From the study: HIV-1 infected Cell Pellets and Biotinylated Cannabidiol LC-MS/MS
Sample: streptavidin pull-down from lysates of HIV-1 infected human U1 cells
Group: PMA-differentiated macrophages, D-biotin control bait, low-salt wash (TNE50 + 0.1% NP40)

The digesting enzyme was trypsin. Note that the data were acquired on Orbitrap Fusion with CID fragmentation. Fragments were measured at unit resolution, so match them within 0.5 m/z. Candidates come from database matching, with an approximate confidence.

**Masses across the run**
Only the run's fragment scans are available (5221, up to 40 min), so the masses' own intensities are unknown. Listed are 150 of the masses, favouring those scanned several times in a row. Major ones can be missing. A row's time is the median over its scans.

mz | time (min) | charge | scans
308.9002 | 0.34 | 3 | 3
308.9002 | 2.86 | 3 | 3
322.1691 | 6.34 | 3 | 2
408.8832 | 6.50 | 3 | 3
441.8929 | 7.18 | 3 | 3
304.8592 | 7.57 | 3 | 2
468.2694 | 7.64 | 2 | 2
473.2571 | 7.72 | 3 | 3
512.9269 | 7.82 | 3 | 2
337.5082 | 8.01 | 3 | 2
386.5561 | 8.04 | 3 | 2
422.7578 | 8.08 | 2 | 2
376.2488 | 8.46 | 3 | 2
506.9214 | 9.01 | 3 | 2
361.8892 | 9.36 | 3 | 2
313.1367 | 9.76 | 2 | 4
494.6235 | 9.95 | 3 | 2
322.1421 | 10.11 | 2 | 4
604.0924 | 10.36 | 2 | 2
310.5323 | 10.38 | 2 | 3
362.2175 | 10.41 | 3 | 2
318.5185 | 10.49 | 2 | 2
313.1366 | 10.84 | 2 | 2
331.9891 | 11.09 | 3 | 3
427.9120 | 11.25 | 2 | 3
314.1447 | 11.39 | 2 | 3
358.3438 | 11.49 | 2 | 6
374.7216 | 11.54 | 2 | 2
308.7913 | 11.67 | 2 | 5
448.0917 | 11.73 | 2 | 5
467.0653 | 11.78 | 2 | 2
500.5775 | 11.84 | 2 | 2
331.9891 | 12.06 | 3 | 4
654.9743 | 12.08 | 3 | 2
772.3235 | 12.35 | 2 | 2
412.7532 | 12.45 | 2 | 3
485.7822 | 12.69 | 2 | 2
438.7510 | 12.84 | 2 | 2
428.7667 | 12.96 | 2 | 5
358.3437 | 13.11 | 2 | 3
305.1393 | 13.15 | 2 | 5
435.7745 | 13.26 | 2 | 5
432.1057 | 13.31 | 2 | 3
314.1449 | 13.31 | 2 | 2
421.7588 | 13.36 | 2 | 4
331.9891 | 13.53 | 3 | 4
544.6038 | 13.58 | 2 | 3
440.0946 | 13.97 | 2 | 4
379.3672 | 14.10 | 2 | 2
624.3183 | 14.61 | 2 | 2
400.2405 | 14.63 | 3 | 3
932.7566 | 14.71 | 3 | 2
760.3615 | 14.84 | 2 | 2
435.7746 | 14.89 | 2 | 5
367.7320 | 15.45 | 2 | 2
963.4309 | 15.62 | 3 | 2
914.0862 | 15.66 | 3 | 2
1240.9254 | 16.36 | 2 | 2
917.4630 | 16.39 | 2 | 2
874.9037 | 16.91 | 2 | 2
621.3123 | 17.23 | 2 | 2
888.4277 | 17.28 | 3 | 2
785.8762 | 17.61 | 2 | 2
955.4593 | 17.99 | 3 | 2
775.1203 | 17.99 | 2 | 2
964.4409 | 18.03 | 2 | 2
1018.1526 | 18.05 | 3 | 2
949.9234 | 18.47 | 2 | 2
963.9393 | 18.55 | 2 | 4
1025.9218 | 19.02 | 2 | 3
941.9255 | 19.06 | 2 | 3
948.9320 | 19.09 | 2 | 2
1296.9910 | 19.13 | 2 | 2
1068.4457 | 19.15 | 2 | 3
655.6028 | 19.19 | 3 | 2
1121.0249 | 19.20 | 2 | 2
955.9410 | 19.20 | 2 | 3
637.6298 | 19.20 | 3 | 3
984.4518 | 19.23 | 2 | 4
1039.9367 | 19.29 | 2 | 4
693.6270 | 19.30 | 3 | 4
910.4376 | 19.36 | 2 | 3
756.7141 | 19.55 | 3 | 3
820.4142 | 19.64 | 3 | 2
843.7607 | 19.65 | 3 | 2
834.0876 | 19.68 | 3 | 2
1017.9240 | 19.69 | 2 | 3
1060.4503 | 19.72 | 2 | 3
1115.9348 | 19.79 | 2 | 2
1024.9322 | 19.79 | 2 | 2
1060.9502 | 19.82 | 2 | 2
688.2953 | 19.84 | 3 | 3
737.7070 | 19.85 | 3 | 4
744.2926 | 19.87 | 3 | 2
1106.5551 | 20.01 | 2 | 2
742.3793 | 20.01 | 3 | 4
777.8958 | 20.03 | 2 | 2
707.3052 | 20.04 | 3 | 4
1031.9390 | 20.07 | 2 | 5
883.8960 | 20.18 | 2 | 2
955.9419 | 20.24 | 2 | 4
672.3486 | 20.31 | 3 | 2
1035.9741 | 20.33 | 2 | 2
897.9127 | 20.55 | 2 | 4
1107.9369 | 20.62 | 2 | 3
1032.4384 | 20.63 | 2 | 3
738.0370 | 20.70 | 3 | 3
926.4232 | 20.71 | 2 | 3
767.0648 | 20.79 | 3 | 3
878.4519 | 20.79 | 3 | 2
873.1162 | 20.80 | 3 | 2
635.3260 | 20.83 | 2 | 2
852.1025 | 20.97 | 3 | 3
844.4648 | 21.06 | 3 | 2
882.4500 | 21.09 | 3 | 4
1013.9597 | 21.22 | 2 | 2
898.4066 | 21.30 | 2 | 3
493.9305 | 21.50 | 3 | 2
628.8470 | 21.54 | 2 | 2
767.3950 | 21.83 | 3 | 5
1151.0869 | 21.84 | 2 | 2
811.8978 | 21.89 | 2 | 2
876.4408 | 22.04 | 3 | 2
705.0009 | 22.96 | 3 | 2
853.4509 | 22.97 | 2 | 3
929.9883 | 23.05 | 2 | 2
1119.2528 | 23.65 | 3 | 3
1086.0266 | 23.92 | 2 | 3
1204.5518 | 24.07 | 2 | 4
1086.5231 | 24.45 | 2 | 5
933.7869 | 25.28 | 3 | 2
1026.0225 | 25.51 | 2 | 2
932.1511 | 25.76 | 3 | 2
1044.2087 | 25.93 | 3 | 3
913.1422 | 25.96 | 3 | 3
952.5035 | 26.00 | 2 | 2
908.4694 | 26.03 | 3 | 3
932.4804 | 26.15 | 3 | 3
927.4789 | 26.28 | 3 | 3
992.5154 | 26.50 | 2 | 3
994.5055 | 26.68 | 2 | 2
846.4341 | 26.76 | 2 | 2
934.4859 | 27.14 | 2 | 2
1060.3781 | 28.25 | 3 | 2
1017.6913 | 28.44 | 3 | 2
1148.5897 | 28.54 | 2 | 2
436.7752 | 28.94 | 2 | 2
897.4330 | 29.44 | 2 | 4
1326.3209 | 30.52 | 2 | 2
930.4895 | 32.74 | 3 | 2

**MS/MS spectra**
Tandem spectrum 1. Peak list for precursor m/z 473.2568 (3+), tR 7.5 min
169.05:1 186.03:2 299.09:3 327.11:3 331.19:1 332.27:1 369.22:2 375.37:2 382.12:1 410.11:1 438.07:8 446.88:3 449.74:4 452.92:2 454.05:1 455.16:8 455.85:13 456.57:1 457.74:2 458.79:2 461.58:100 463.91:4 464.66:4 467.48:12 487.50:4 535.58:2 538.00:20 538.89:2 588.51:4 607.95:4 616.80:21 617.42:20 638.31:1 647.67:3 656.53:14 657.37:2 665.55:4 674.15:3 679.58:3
Assigned peaks:
438.07	y8 2+
487.50	y9 2+
538.00	y10 2+
588.51	y11 2+
616.80	y12 2+
674.15	y13 2+
186.03	b2
327.11	b4-NH3
ID: ANGTTVHVGIHPSK
Certainty: secure
Other candidates: none

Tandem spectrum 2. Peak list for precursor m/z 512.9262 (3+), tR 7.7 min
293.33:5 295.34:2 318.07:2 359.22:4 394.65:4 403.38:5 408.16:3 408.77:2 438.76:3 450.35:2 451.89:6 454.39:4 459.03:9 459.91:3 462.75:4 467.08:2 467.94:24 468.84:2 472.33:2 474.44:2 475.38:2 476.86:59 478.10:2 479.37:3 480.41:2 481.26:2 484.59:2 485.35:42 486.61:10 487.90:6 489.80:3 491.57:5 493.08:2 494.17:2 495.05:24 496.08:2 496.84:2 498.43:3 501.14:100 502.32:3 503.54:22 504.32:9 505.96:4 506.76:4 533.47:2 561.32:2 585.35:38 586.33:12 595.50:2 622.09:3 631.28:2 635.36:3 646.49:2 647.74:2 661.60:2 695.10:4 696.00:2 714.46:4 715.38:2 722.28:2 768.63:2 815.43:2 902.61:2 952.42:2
Assigned peaks:
585.35	y5
714.46	y6
815.43	y7
902.61	y8
451.89	y8 2+
472.33	b4
635.36	b5
952.42	b8
476.86	b8 2+
467.94	b8-H2O 2+
586.33	y5 M+1
715.38	y6 M+1
ID: NKQTYSTEPNNLK
Certainty: secure
Other candidates: none

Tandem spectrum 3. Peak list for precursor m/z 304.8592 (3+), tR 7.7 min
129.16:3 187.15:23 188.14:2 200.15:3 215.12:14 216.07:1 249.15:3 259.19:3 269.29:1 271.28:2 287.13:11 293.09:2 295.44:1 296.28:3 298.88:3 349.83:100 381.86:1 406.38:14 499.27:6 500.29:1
Assigned peaks:
499.27	y4
349.83	y6 2+
406.38	y7 2+
215.12	b2
187.15	a2
298.88	prec-H2O 3+
500.29	y4 M+1
ID: TLAKPNIR
Certainty: probable
Other candidates: none

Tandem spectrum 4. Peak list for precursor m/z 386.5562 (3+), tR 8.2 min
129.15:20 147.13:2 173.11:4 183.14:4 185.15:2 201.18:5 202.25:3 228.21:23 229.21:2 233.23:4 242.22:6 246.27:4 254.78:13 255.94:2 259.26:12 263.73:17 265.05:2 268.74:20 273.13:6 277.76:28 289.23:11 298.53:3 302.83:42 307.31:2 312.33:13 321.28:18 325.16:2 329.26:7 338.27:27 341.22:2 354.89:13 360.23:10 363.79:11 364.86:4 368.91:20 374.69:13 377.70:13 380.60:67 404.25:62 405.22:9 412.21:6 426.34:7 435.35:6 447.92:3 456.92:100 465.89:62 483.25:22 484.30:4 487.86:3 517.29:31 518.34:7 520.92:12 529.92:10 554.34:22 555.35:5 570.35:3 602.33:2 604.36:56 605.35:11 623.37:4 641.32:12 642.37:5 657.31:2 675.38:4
Assigned peaks:
147.13	y1
289.23	y3
404.25	y4
517.29	y5
259.26	y5 2+
604.36	y6
302.83	y6 2+
675.38	y7
338.27	y7 2+
465.89	y10 2+
529.92	y11 2+
228.21	b2
325.16	b3
412.21	b4
483.25	b5
554.34	b6
277.76	b6 2+
641.32	b7
321.28	b7 2+
377.70	b8 2+
435.35	b9 2+
129.15	y1-H2O
201.18	y2-NH3
456.92	y10-H2O 2+
520.92	y11-H2O 2+
268.74	b6-H2O 2+
623.37	b7-H2O
312.33	b7-H2O 2+
368.91	b8-H2O 2+
380.60	prec-H2O 3+
405.22	y4 M+1
484.30	b5 M+1
518.34	y5 M+1
555.35	b6 M+1
605.35	y6 M+1
642.37	b7 M+1
ID: VKPSAASIDAAK
Certainty: secure
Other candidates: none

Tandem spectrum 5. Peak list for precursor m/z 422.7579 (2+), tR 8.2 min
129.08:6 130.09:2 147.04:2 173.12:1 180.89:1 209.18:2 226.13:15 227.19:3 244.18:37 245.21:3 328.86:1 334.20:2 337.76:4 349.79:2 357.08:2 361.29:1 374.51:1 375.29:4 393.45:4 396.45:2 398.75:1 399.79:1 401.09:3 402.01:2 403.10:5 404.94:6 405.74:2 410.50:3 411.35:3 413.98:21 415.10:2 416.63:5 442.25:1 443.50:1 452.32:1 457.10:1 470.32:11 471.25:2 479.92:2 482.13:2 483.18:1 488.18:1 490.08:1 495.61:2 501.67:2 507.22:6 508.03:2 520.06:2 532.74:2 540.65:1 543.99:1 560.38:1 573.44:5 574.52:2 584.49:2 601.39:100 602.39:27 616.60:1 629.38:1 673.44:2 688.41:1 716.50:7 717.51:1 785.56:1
Assigned peaks:
147.04	y1
244.18	y2
375.29	y3
470.32	b4
601.39	b5
226.13	y2-H2O
584.49	b5-NH3
573.44	a5
413.98	prec-H2O 2+
602.39	b5 M+1
ID: RVTIMPK
Certainty: probable
Other candidates: none

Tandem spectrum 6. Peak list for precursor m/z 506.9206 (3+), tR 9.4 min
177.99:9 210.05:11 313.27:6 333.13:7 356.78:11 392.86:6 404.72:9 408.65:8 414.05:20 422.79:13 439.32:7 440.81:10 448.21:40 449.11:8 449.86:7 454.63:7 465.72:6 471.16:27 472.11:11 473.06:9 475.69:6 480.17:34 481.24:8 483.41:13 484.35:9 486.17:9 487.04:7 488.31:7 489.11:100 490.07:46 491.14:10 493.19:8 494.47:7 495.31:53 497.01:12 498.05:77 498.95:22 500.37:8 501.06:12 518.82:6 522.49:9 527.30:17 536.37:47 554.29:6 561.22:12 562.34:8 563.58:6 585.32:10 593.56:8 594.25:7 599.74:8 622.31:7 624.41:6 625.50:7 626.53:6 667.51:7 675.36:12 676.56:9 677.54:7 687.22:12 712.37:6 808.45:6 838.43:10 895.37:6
Assigned peaks:
333.13	y3
448.21	y4
561.22	y5
675.36	y6
518.82	y10 2+
483.41	b4
422.79	b8 2+
480.17	b9 2+
536.37	b10 2+
527.30	b10-H2O 2+
501.06	prec-H2O 3+
449.11	y4 M+1
ID: NRVIGSGC[Carbamidomethyl]NLDSAR
Certainty: secure
Other candidates: none

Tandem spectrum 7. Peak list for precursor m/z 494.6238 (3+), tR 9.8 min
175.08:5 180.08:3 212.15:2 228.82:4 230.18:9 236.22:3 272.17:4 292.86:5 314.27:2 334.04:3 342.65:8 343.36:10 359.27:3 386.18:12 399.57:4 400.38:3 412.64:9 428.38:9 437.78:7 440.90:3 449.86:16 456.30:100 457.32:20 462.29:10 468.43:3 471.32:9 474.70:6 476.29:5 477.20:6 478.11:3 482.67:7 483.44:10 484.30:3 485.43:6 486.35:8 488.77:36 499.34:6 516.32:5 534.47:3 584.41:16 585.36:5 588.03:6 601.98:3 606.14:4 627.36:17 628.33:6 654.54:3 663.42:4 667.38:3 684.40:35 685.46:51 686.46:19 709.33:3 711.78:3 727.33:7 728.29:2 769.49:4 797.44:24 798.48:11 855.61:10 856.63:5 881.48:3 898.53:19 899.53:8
Assigned peaks:
175.08	y1
359.27	y3
456.30	y4
584.41	y5
685.46	y6
343.36	y6 2+
855.61	y8
428.38	y8 2+
663.42	y12 2+
272.17	b2
386.18	b3
499.34	b4
627.36	b5
684.40	b6
342.65	b6 2+
797.44	b7
898.53	b8
449.86	b8 2+
483.44	y9-H2O 2+
881.48	b8-NH3
471.32	a4
488.77	prec-H2O 3+
457.32	y4 M+1
585.36	y5 M+1
628.33	b5 M+1
686.46	y6 M+1
856.63	y8 M+1
899.53	b8 M+1
ID: RDNIQGITKPAIR
Certainty: secure
Other candidates: none

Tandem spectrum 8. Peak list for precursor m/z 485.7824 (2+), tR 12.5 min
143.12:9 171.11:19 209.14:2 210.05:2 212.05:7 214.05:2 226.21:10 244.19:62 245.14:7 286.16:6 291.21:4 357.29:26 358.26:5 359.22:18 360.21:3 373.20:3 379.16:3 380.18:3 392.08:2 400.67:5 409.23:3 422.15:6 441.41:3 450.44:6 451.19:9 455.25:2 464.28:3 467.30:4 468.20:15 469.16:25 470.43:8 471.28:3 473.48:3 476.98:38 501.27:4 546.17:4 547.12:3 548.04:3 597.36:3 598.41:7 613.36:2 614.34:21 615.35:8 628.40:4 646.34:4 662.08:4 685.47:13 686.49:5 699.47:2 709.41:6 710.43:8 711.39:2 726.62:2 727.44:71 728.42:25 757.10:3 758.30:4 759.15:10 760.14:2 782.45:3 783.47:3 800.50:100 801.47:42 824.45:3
Assigned peaks:
244.19	y2
357.29	y3
470.43	y4
598.41	y5
685.47	y6
800.50	y7
171.11	b2
286.16	b3
373.20	b4
501.27	b5
614.34	b6
727.44	b7
824.45	b8
226.21	y2-H2O
782.45	y7-H2O
783.47	y7-NH3
597.36	b6-NH3
709.41	b7-H2O
710.43	b7-NH3
143.12	a2
699.47	a7
476.98	prec-H2O 2+
358.26	y3 M+1
471.28	y4 M+1
615.35	b6 M+1
686.49	y6 M+1
711.39	b7-NH3 M+1
728.42	b7 M+1
801.47	y7 M+1
ID: AVDSQILPK
Certainty: secure
Other candidates: none

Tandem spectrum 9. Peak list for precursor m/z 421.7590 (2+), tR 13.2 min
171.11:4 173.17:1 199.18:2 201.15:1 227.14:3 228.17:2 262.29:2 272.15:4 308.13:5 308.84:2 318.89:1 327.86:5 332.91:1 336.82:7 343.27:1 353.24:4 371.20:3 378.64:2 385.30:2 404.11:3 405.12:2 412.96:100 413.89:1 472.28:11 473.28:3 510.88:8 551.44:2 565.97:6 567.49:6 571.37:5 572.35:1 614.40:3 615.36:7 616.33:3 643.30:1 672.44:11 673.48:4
Assigned peaks:
385.30	y3
472.28	y4
672.44	y6
336.82	y6 2+
171.11	b2
371.20	b4
353.24	b4-H2O
412.96	prec-H2O 2+
473.28	y4 M+1
673.48	y6 M+1
ID: VATVSLPR
Certainty: secure
Other candidates: none

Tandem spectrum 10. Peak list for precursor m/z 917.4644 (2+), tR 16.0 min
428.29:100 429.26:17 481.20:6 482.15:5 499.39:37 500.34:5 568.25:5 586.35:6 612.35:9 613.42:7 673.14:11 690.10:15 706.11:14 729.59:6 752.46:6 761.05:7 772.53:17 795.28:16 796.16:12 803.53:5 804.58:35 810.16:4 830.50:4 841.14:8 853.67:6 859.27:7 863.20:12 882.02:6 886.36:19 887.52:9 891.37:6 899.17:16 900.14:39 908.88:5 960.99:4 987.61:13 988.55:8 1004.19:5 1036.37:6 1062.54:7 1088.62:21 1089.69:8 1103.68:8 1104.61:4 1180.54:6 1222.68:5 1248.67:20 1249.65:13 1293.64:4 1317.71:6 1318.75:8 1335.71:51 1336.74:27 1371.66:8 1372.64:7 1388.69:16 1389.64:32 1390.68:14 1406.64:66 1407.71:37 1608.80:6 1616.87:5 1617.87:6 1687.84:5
Assigned peaks:
612.35	y6
772.53	y7
886.36	y8
987.61	y9
1088.62	y10
1248.67	y11
1335.71	y12
1406.64	y13
761.05	y14 2+
804.58	y15 2+
586.35	b6
1062.54	b10
1222.68	b11
1616.87	b15
1687.84	b16
568.25	b6-H2O
830.50	b8-NH3
1389.64	b13-NH3
428.29	b4 or y4
499.39	y5 or b5
1388.69	b13-H2O or y13-H2O
887.52	y8 M+1
988.55	y9 M+1
1089.69	y10 M+1
1249.65	y11 M+1
1336.74	y12 M+1
1390.68	b13-NH3 M+1
1407.71	y13 M+1
1617.87	b15 M+1
ID: IISNASC[Carbamidomethyl]TTNC[Carbamidomethyl]LAPLAK
Certainty: secure
Other candidates: none

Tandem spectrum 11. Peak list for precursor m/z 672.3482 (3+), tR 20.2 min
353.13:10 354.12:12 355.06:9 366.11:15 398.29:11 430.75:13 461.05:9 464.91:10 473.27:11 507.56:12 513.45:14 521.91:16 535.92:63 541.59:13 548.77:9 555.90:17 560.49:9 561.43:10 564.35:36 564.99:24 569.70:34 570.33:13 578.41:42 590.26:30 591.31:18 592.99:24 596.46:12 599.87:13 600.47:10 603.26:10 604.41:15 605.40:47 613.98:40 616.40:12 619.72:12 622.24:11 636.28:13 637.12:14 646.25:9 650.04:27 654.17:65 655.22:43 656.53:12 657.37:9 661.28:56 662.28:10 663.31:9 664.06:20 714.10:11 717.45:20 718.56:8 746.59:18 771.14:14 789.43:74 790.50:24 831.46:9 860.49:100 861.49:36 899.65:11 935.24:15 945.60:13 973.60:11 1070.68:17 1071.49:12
Assigned peaks:
590.26	y5
661.28	y6
789.43	y7
860.49	y8
973.60	y9
1070.68	y10
535.92	y10 2+
592.99	y11 2+
650.04	y12 2+
604.41	b5
717.45	b6
831.46	b7
945.60	b8
473.27	b8 2+
521.91	b9 2+
578.41	b10 2+
613.98	b11 2+
899.65	b16 2+
935.24	b17 2+
771.14	b14 2+ or y14-H2O 2+
662.28	y6 M+1
718.56	b6 M+1
790.50	y7 M+1
861.49	y8 M+1
1071.49	y10 M+1
ID: VDKNFINNPLAQADWAAK
Certainty: secure
Other candidates: none

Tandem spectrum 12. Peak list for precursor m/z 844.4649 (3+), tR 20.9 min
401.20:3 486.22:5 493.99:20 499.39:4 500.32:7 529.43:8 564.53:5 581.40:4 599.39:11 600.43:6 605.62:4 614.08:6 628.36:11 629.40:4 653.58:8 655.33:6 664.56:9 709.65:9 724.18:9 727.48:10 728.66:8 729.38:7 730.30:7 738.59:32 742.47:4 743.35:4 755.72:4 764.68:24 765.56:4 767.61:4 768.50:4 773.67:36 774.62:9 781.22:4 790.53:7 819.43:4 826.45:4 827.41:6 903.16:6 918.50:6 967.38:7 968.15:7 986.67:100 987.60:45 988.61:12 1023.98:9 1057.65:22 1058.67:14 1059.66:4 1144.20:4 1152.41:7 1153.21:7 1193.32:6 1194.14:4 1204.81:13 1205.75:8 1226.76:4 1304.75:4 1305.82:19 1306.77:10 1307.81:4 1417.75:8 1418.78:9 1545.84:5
Assigned peaks:
790.53	y7
986.67	y9
493.99	y9 2+
1057.65	y10
529.43	y10 2+
1204.81	y11
1305.82	y12
653.58	y12 2+
903.16	y17 2+
967.38	y18 2+
1023.98	y19 2+
1152.41	y22 2+
486.22	b5
599.39	b6
727.48	b7
564.53	b11 2+
1226.76	b12
614.08	b12 2+
664.56	b13 2+
1545.84	b15
773.67	b15 2+
1193.32	b23 2+
581.40	b6-H2O
764.68	b15-H2O 2+
987.60	y9 M+1
1058.67	y10 M+1
1205.75	y11 M+1
1306.77	y12 M+1
ID: VETGVLKPGM[Oxidation]VVTFAPVNVTTEVK
Certainty: probable
Other candidates: none

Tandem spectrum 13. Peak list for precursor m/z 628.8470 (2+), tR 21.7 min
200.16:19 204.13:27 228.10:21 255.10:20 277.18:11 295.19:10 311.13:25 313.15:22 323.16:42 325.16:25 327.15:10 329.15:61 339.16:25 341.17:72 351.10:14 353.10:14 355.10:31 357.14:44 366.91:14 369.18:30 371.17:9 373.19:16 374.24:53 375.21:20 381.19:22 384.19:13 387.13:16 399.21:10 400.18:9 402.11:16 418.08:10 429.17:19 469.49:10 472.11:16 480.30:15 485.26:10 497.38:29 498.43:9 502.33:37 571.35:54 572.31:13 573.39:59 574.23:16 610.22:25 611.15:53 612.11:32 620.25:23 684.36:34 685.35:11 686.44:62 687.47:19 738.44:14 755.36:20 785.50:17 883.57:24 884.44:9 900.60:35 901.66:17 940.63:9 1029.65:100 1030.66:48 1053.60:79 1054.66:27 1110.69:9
Assigned peaks:
204.13	y2
374.24	y4
502.33	y5
573.39	y6
686.44	y7
785.50	y8
900.60	y9
1029.65	y10
228.10	b2
357.14	b3
472.11	b4
571.35	b5
684.36	b6
755.36	b7
883.57	b8
940.63	b9
1053.60	b10
1110.69	b11
485.26	y5-NH3
339.16	b3-H2O
738.44	b7-NH3
200.16	a2
329.15	a3
572.31	b5 M+1
574.23	y6 M+1
685.35	b6 M+1
687.47	y7 M+1
884.44	b8 M+1
901.66	y9 M+1
1030.66	y10 M+1
1054.66	b10 M+1
ID: NIEDVIAQGIGK
Certainty: secure
Other candidates: none

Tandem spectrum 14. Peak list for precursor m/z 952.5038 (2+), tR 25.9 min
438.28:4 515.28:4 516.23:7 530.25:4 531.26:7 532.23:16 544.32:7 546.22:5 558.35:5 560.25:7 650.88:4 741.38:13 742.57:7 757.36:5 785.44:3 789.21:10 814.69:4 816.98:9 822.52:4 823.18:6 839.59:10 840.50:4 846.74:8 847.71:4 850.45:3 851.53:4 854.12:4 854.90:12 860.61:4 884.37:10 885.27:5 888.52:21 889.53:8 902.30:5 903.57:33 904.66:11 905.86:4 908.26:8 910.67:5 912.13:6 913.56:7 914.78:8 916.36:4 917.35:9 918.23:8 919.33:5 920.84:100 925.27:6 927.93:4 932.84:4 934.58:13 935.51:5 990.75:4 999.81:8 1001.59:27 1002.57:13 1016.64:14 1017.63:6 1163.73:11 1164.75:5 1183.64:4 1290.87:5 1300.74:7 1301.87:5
Assigned peaks:
903.57	y8
1016.64	y9
1163.73	y10
1300.74	y11
650.88	y11 2+
789.21	y13 2+
741.38	b6
888.52	b7
1001.59	b8
742.57	b6 M+1
889.53	b7 M+1
904.66	y8 M+1
1002.57	b8 M+1
1017.63	y9 M+1
1164.75	y10 M+1
1301.87	y11 M+1
ID: VLDFEHFLPM[Oxidation]LQTVAK
Certainty: probable
Other candidates: none

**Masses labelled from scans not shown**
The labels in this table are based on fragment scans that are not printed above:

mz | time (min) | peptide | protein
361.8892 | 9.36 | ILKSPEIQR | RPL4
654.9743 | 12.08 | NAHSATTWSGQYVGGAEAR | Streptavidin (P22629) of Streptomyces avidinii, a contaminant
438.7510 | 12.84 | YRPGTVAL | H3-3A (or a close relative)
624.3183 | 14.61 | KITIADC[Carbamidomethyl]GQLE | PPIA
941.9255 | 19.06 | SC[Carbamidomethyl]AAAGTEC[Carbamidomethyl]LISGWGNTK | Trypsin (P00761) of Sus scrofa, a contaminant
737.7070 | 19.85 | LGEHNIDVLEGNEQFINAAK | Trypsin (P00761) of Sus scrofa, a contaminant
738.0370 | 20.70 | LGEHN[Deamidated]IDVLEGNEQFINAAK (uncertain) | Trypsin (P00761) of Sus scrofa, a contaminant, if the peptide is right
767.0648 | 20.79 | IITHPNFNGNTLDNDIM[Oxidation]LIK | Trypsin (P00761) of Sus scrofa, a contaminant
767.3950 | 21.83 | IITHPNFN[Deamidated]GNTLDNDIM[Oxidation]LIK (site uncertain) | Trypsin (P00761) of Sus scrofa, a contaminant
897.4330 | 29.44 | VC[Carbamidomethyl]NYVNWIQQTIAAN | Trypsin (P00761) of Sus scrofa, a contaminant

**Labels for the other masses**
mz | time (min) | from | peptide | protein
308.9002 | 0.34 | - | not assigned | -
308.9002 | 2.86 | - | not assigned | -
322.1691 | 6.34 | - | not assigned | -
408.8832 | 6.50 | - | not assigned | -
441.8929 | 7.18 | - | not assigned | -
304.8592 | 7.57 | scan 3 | TLAKPNIR | HADHB
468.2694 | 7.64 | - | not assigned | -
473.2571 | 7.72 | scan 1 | ANGTTVHVGIHPSK | RPL26L1 (or a close relative)
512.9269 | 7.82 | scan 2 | NKQTYSTEPNNLK | RPL28
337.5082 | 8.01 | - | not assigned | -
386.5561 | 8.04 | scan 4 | VKPSAASIDAAK | Streptavidin (P22629) of Streptomyces avidinii, a contaminant
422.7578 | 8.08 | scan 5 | RVTIMPK | H3-3A (or a close relative)
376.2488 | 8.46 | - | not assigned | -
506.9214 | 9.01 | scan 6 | NRVIGSGC[Carbamidomethyl]NLDSAR | LDHA (or a close relative)
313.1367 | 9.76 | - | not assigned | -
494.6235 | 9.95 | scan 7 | RDNIQGITKPAIR | H4C1
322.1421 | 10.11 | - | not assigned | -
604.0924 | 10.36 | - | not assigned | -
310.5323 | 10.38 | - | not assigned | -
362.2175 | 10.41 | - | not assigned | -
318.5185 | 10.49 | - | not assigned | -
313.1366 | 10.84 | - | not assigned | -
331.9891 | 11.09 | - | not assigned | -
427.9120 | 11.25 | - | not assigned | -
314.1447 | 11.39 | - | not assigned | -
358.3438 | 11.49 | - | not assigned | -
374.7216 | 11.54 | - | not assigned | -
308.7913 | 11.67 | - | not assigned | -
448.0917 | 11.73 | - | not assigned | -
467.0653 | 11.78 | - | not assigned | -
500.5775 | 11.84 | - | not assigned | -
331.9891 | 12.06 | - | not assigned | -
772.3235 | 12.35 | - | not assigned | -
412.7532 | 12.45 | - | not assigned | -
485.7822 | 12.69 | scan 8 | AVDSQILPK | RPL6
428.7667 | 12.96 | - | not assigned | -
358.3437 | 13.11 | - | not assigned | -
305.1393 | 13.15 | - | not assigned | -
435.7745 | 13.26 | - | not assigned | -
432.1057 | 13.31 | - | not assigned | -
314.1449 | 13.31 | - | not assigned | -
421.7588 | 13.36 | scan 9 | VATVSLPR | Trypsin (P00761) of Sus scrofa, a contaminant
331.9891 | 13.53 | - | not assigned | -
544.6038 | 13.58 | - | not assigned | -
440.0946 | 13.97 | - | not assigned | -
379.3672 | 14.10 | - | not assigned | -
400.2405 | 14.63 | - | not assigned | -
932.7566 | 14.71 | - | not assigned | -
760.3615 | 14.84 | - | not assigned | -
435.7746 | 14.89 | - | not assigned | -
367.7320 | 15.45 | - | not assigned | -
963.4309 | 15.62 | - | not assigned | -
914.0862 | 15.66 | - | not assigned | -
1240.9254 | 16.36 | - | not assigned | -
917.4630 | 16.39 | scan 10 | IISNASC[Carbamidomethyl]TTNC[Carbamidomethyl]LAPLAK | GAPDH
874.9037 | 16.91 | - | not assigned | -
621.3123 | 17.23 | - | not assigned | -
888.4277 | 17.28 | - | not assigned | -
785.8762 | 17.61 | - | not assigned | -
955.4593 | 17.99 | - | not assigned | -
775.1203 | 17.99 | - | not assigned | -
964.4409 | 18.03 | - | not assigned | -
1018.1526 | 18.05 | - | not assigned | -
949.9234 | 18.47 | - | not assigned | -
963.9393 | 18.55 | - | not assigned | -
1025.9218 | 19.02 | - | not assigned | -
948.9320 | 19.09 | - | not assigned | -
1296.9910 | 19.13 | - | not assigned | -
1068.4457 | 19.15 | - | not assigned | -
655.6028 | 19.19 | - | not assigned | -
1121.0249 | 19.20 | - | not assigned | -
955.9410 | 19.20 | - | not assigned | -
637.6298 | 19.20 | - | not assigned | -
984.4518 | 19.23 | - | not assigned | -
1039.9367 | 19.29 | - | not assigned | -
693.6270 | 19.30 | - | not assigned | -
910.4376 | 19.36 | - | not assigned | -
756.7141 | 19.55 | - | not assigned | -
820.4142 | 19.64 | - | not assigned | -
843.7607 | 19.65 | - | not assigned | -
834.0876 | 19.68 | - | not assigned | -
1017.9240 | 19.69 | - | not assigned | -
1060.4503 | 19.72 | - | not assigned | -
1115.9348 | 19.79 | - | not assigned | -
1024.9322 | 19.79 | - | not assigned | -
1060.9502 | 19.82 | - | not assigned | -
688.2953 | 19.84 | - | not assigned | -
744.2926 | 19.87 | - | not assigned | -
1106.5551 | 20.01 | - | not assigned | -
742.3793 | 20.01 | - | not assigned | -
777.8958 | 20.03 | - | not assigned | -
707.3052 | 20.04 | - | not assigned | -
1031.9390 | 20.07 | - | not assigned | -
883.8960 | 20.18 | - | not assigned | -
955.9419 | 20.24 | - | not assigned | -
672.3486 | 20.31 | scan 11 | VDKNFINNPLAQADWAAK | MYH9
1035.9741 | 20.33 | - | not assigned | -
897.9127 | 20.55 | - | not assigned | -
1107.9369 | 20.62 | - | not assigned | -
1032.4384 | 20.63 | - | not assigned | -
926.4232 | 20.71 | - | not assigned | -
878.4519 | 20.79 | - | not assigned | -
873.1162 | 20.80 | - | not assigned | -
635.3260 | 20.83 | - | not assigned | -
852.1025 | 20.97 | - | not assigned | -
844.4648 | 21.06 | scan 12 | VETGVLKPGM[Oxidation]VVTFAPVNVTTEVK | EEF1A1 (or a close relative)
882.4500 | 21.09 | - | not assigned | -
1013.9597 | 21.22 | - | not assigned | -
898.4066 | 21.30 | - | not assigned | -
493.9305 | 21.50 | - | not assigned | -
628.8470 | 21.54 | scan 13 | NIEDVIAQGIGK | RPLP2
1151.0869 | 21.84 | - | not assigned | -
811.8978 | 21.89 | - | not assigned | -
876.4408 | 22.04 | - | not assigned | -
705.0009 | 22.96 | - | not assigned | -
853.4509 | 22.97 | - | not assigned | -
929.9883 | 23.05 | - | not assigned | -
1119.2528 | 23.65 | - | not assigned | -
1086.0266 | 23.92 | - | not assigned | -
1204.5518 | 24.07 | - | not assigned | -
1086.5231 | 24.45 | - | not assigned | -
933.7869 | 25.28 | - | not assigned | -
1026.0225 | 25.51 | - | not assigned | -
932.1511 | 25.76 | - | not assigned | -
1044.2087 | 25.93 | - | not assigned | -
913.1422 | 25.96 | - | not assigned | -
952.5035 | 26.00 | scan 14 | VLDFEHFLPM[Oxidation]LQTVAK | MYL6
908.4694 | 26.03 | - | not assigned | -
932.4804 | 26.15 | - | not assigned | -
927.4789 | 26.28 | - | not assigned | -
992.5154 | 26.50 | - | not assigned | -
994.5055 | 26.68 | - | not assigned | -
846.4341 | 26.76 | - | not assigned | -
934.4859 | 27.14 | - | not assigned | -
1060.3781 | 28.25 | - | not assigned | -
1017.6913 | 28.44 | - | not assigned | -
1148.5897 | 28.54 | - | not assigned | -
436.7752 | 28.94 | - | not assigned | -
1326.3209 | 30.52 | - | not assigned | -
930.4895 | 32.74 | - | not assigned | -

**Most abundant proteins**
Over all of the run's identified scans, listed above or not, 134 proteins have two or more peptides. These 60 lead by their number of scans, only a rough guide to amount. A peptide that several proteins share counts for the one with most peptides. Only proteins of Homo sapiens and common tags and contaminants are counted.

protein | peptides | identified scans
Myosin-9 (MYH9, P35579) | 51 | 62
Trypsin (P00761, Sus scrofa), a common contaminant | 13 | 46
Actin, cytoplasmic 1 (ACTB, P60709) | 26 | 40
Tubulin beta chain (TUBB, P07437) | 24 | 33
Myosin light polypeptide 6 (MYL6, P60660) | 11 | 18
Tubulin alpha-1B chain (TUBA1B, P68363) (or a close relative) | 15 | 17
Elongation factor 1-alpha 1 (EEF1A1, P68104) (or a close relative) | 12 | 17
ATP synthase F(1) complex subunit alpha, mitochondrial (ATP5F1A, P25705) | 16 | 16
Large ribosomal subunit protein P2 (RPLP2, P05387) | 11 | 16
L-lactate dehydrogenase A chain (LDHA, P00338) | 14 | 15
Sulfide:quinone oxidoreductase, mitochondrial (SQOR, Q9Y6N5) | 11 | 14
Streptavidin (P22629, Streptomyces avidinii), a common contaminant | 8 | 13
Histone H2A type 1-D (H2AC7, P20671) (or a close relative) | 10 | 12
Coatomer subunit alpha (COPA, P53621) | 11 | 11
Small ribosomal subunit protein eS4, X isoform (RPS4X, P62701) | 10 | 11
Large ribosomal subunit protein uL4 (RPL4, P36578) | 10 | 11
Small ribosomal subunit protein uS5 (RPS2, P15880) | 10 | 10
Large ribosomal subunit protein eL20 (RPL18A, Q02543) | 9 | 10
Histone H2B type 1-D (H2BC5, P58876) (or a close relative) | 7 | 10
Endoplasmic reticulum chaperone BiP (HSPA5, P11021) | 9 | 9
Small ribosomal subunit protein eS1 (RPS3A, P61247) | 9 | 9
Large ribosomal subunit protein eL6 (RPL6, Q02878) | 8 | 9
Coronin-1A (CORO1A, P31146) | 8 | 9
Keratin, type II cytoskeletal 1 (KRT1, P04264), a common contaminant | 8 | 9
Histone H1.4 (H1-4, P10412) | 7 | 9
Peptidyl-prolyl cis-trans isomerase A (PPIA, P62937) | 7 | 9
Plasminogen (PLG, P00747) | 6 | 9
Protein disulfide-isomerase A3 (PDIA3, P30101) | 8 | 8
Signal transducer and activator of transcription 1-alpha/beta (STAT1, P42224) | 8 | 8
Large ribosomal subunit protein uL30 (RPL7, P18124) | 7 | 8
Large ribosomal subunit protein eL28 (RPL28, P46779) | 7 | 8
ATP synthase peripheral stalk subunit OSCP, mitochondrial (ATP5PO, P48047) | 6 | 8
Trifunctional enzyme subunit alpha, mitochondrial (HADHA, P40939) | 7 | 7
Small ribosomal subunit protein uS11 (RPS14, P62263) | 7 | 7
Keratin, type I cytoskeletal 10 (KRT10, P13645), a common contaminant | 7 | 7
Myosin regulatory light chain 12A (MYL12A, P19105) (or a close relative) | 7 | 7
Pyruvate kinase PKM (PKM, P14618) | 7 | 7
Small ribosomal subunit protein uS13 (RPS18, P62269) | 6 | 7
Large ribosomal subunit protein uL2 (RPL8, P62917) | 6 | 7
Large ribosomal subunit protein uL6 (RPL9, P32969) | 6 | 7
ATP-dependent 6-phosphofructokinase, platelet type (PFKP, Q01813) | 6 | 7
Small ribosomal subunit protein uS3 (RPS3, P23396) | 6 | 7
Small ribosomal subunit protein eS8 (RPS8, P62241) | 6 | 7
Large ribosomal subunit protein uL1 (RPL10A, P62906) | 6 | 6
Gelsolin (GSN, P06396) | 6 | 6
Trifunctional enzyme subunit beta, mitochondrial (HADHB, P55084) | 6 | 6
Glyceraldehyde-3-phosphate dehydrogenase (GAPDH, P04406) | 6 | 6
Stress-70 protein, mitochondrial (HSPA9, P38646) | 6 | 6
Heat shock protein HSP 90-beta (HSP90AB1, P08238) | 6 | 6
Hemoglobin fetal subunit beta (P02081, Bos taurus), a common contaminant | 6 | 6
Large ribosomal subunit protein uL16 (RPL10, P27635) (or a close relative) | 5 | 6
Large ribosomal subunit protein uL14 (RPL23, P62829) | 5 | 6
Galectin-1 (LGALS1, P09382) | 4 | 6
Large ribosomal subunit protein uL3 (RPL3, P39023) | 5 | 5
Cytochrome c oxidase subunit 6C (COX6C, P09669) | 5 | 5
Keratin, type I cytoskeletal 9 (KRT9, P35527), a common contaminant | 5 | 5
ADP/ATP translocase 2 (SLC25A5, P05141) (or a close relative) | 5 | 5
Heat shock cognate 71 kDa protein (HSPA8, P11142) | 5 | 5
Small ribosomal subunit protein uS4 (RPS9, P46781) | 5 | 5
Signal recognition particle 14 kDa protein (SRP14, P37108) | 5 | 5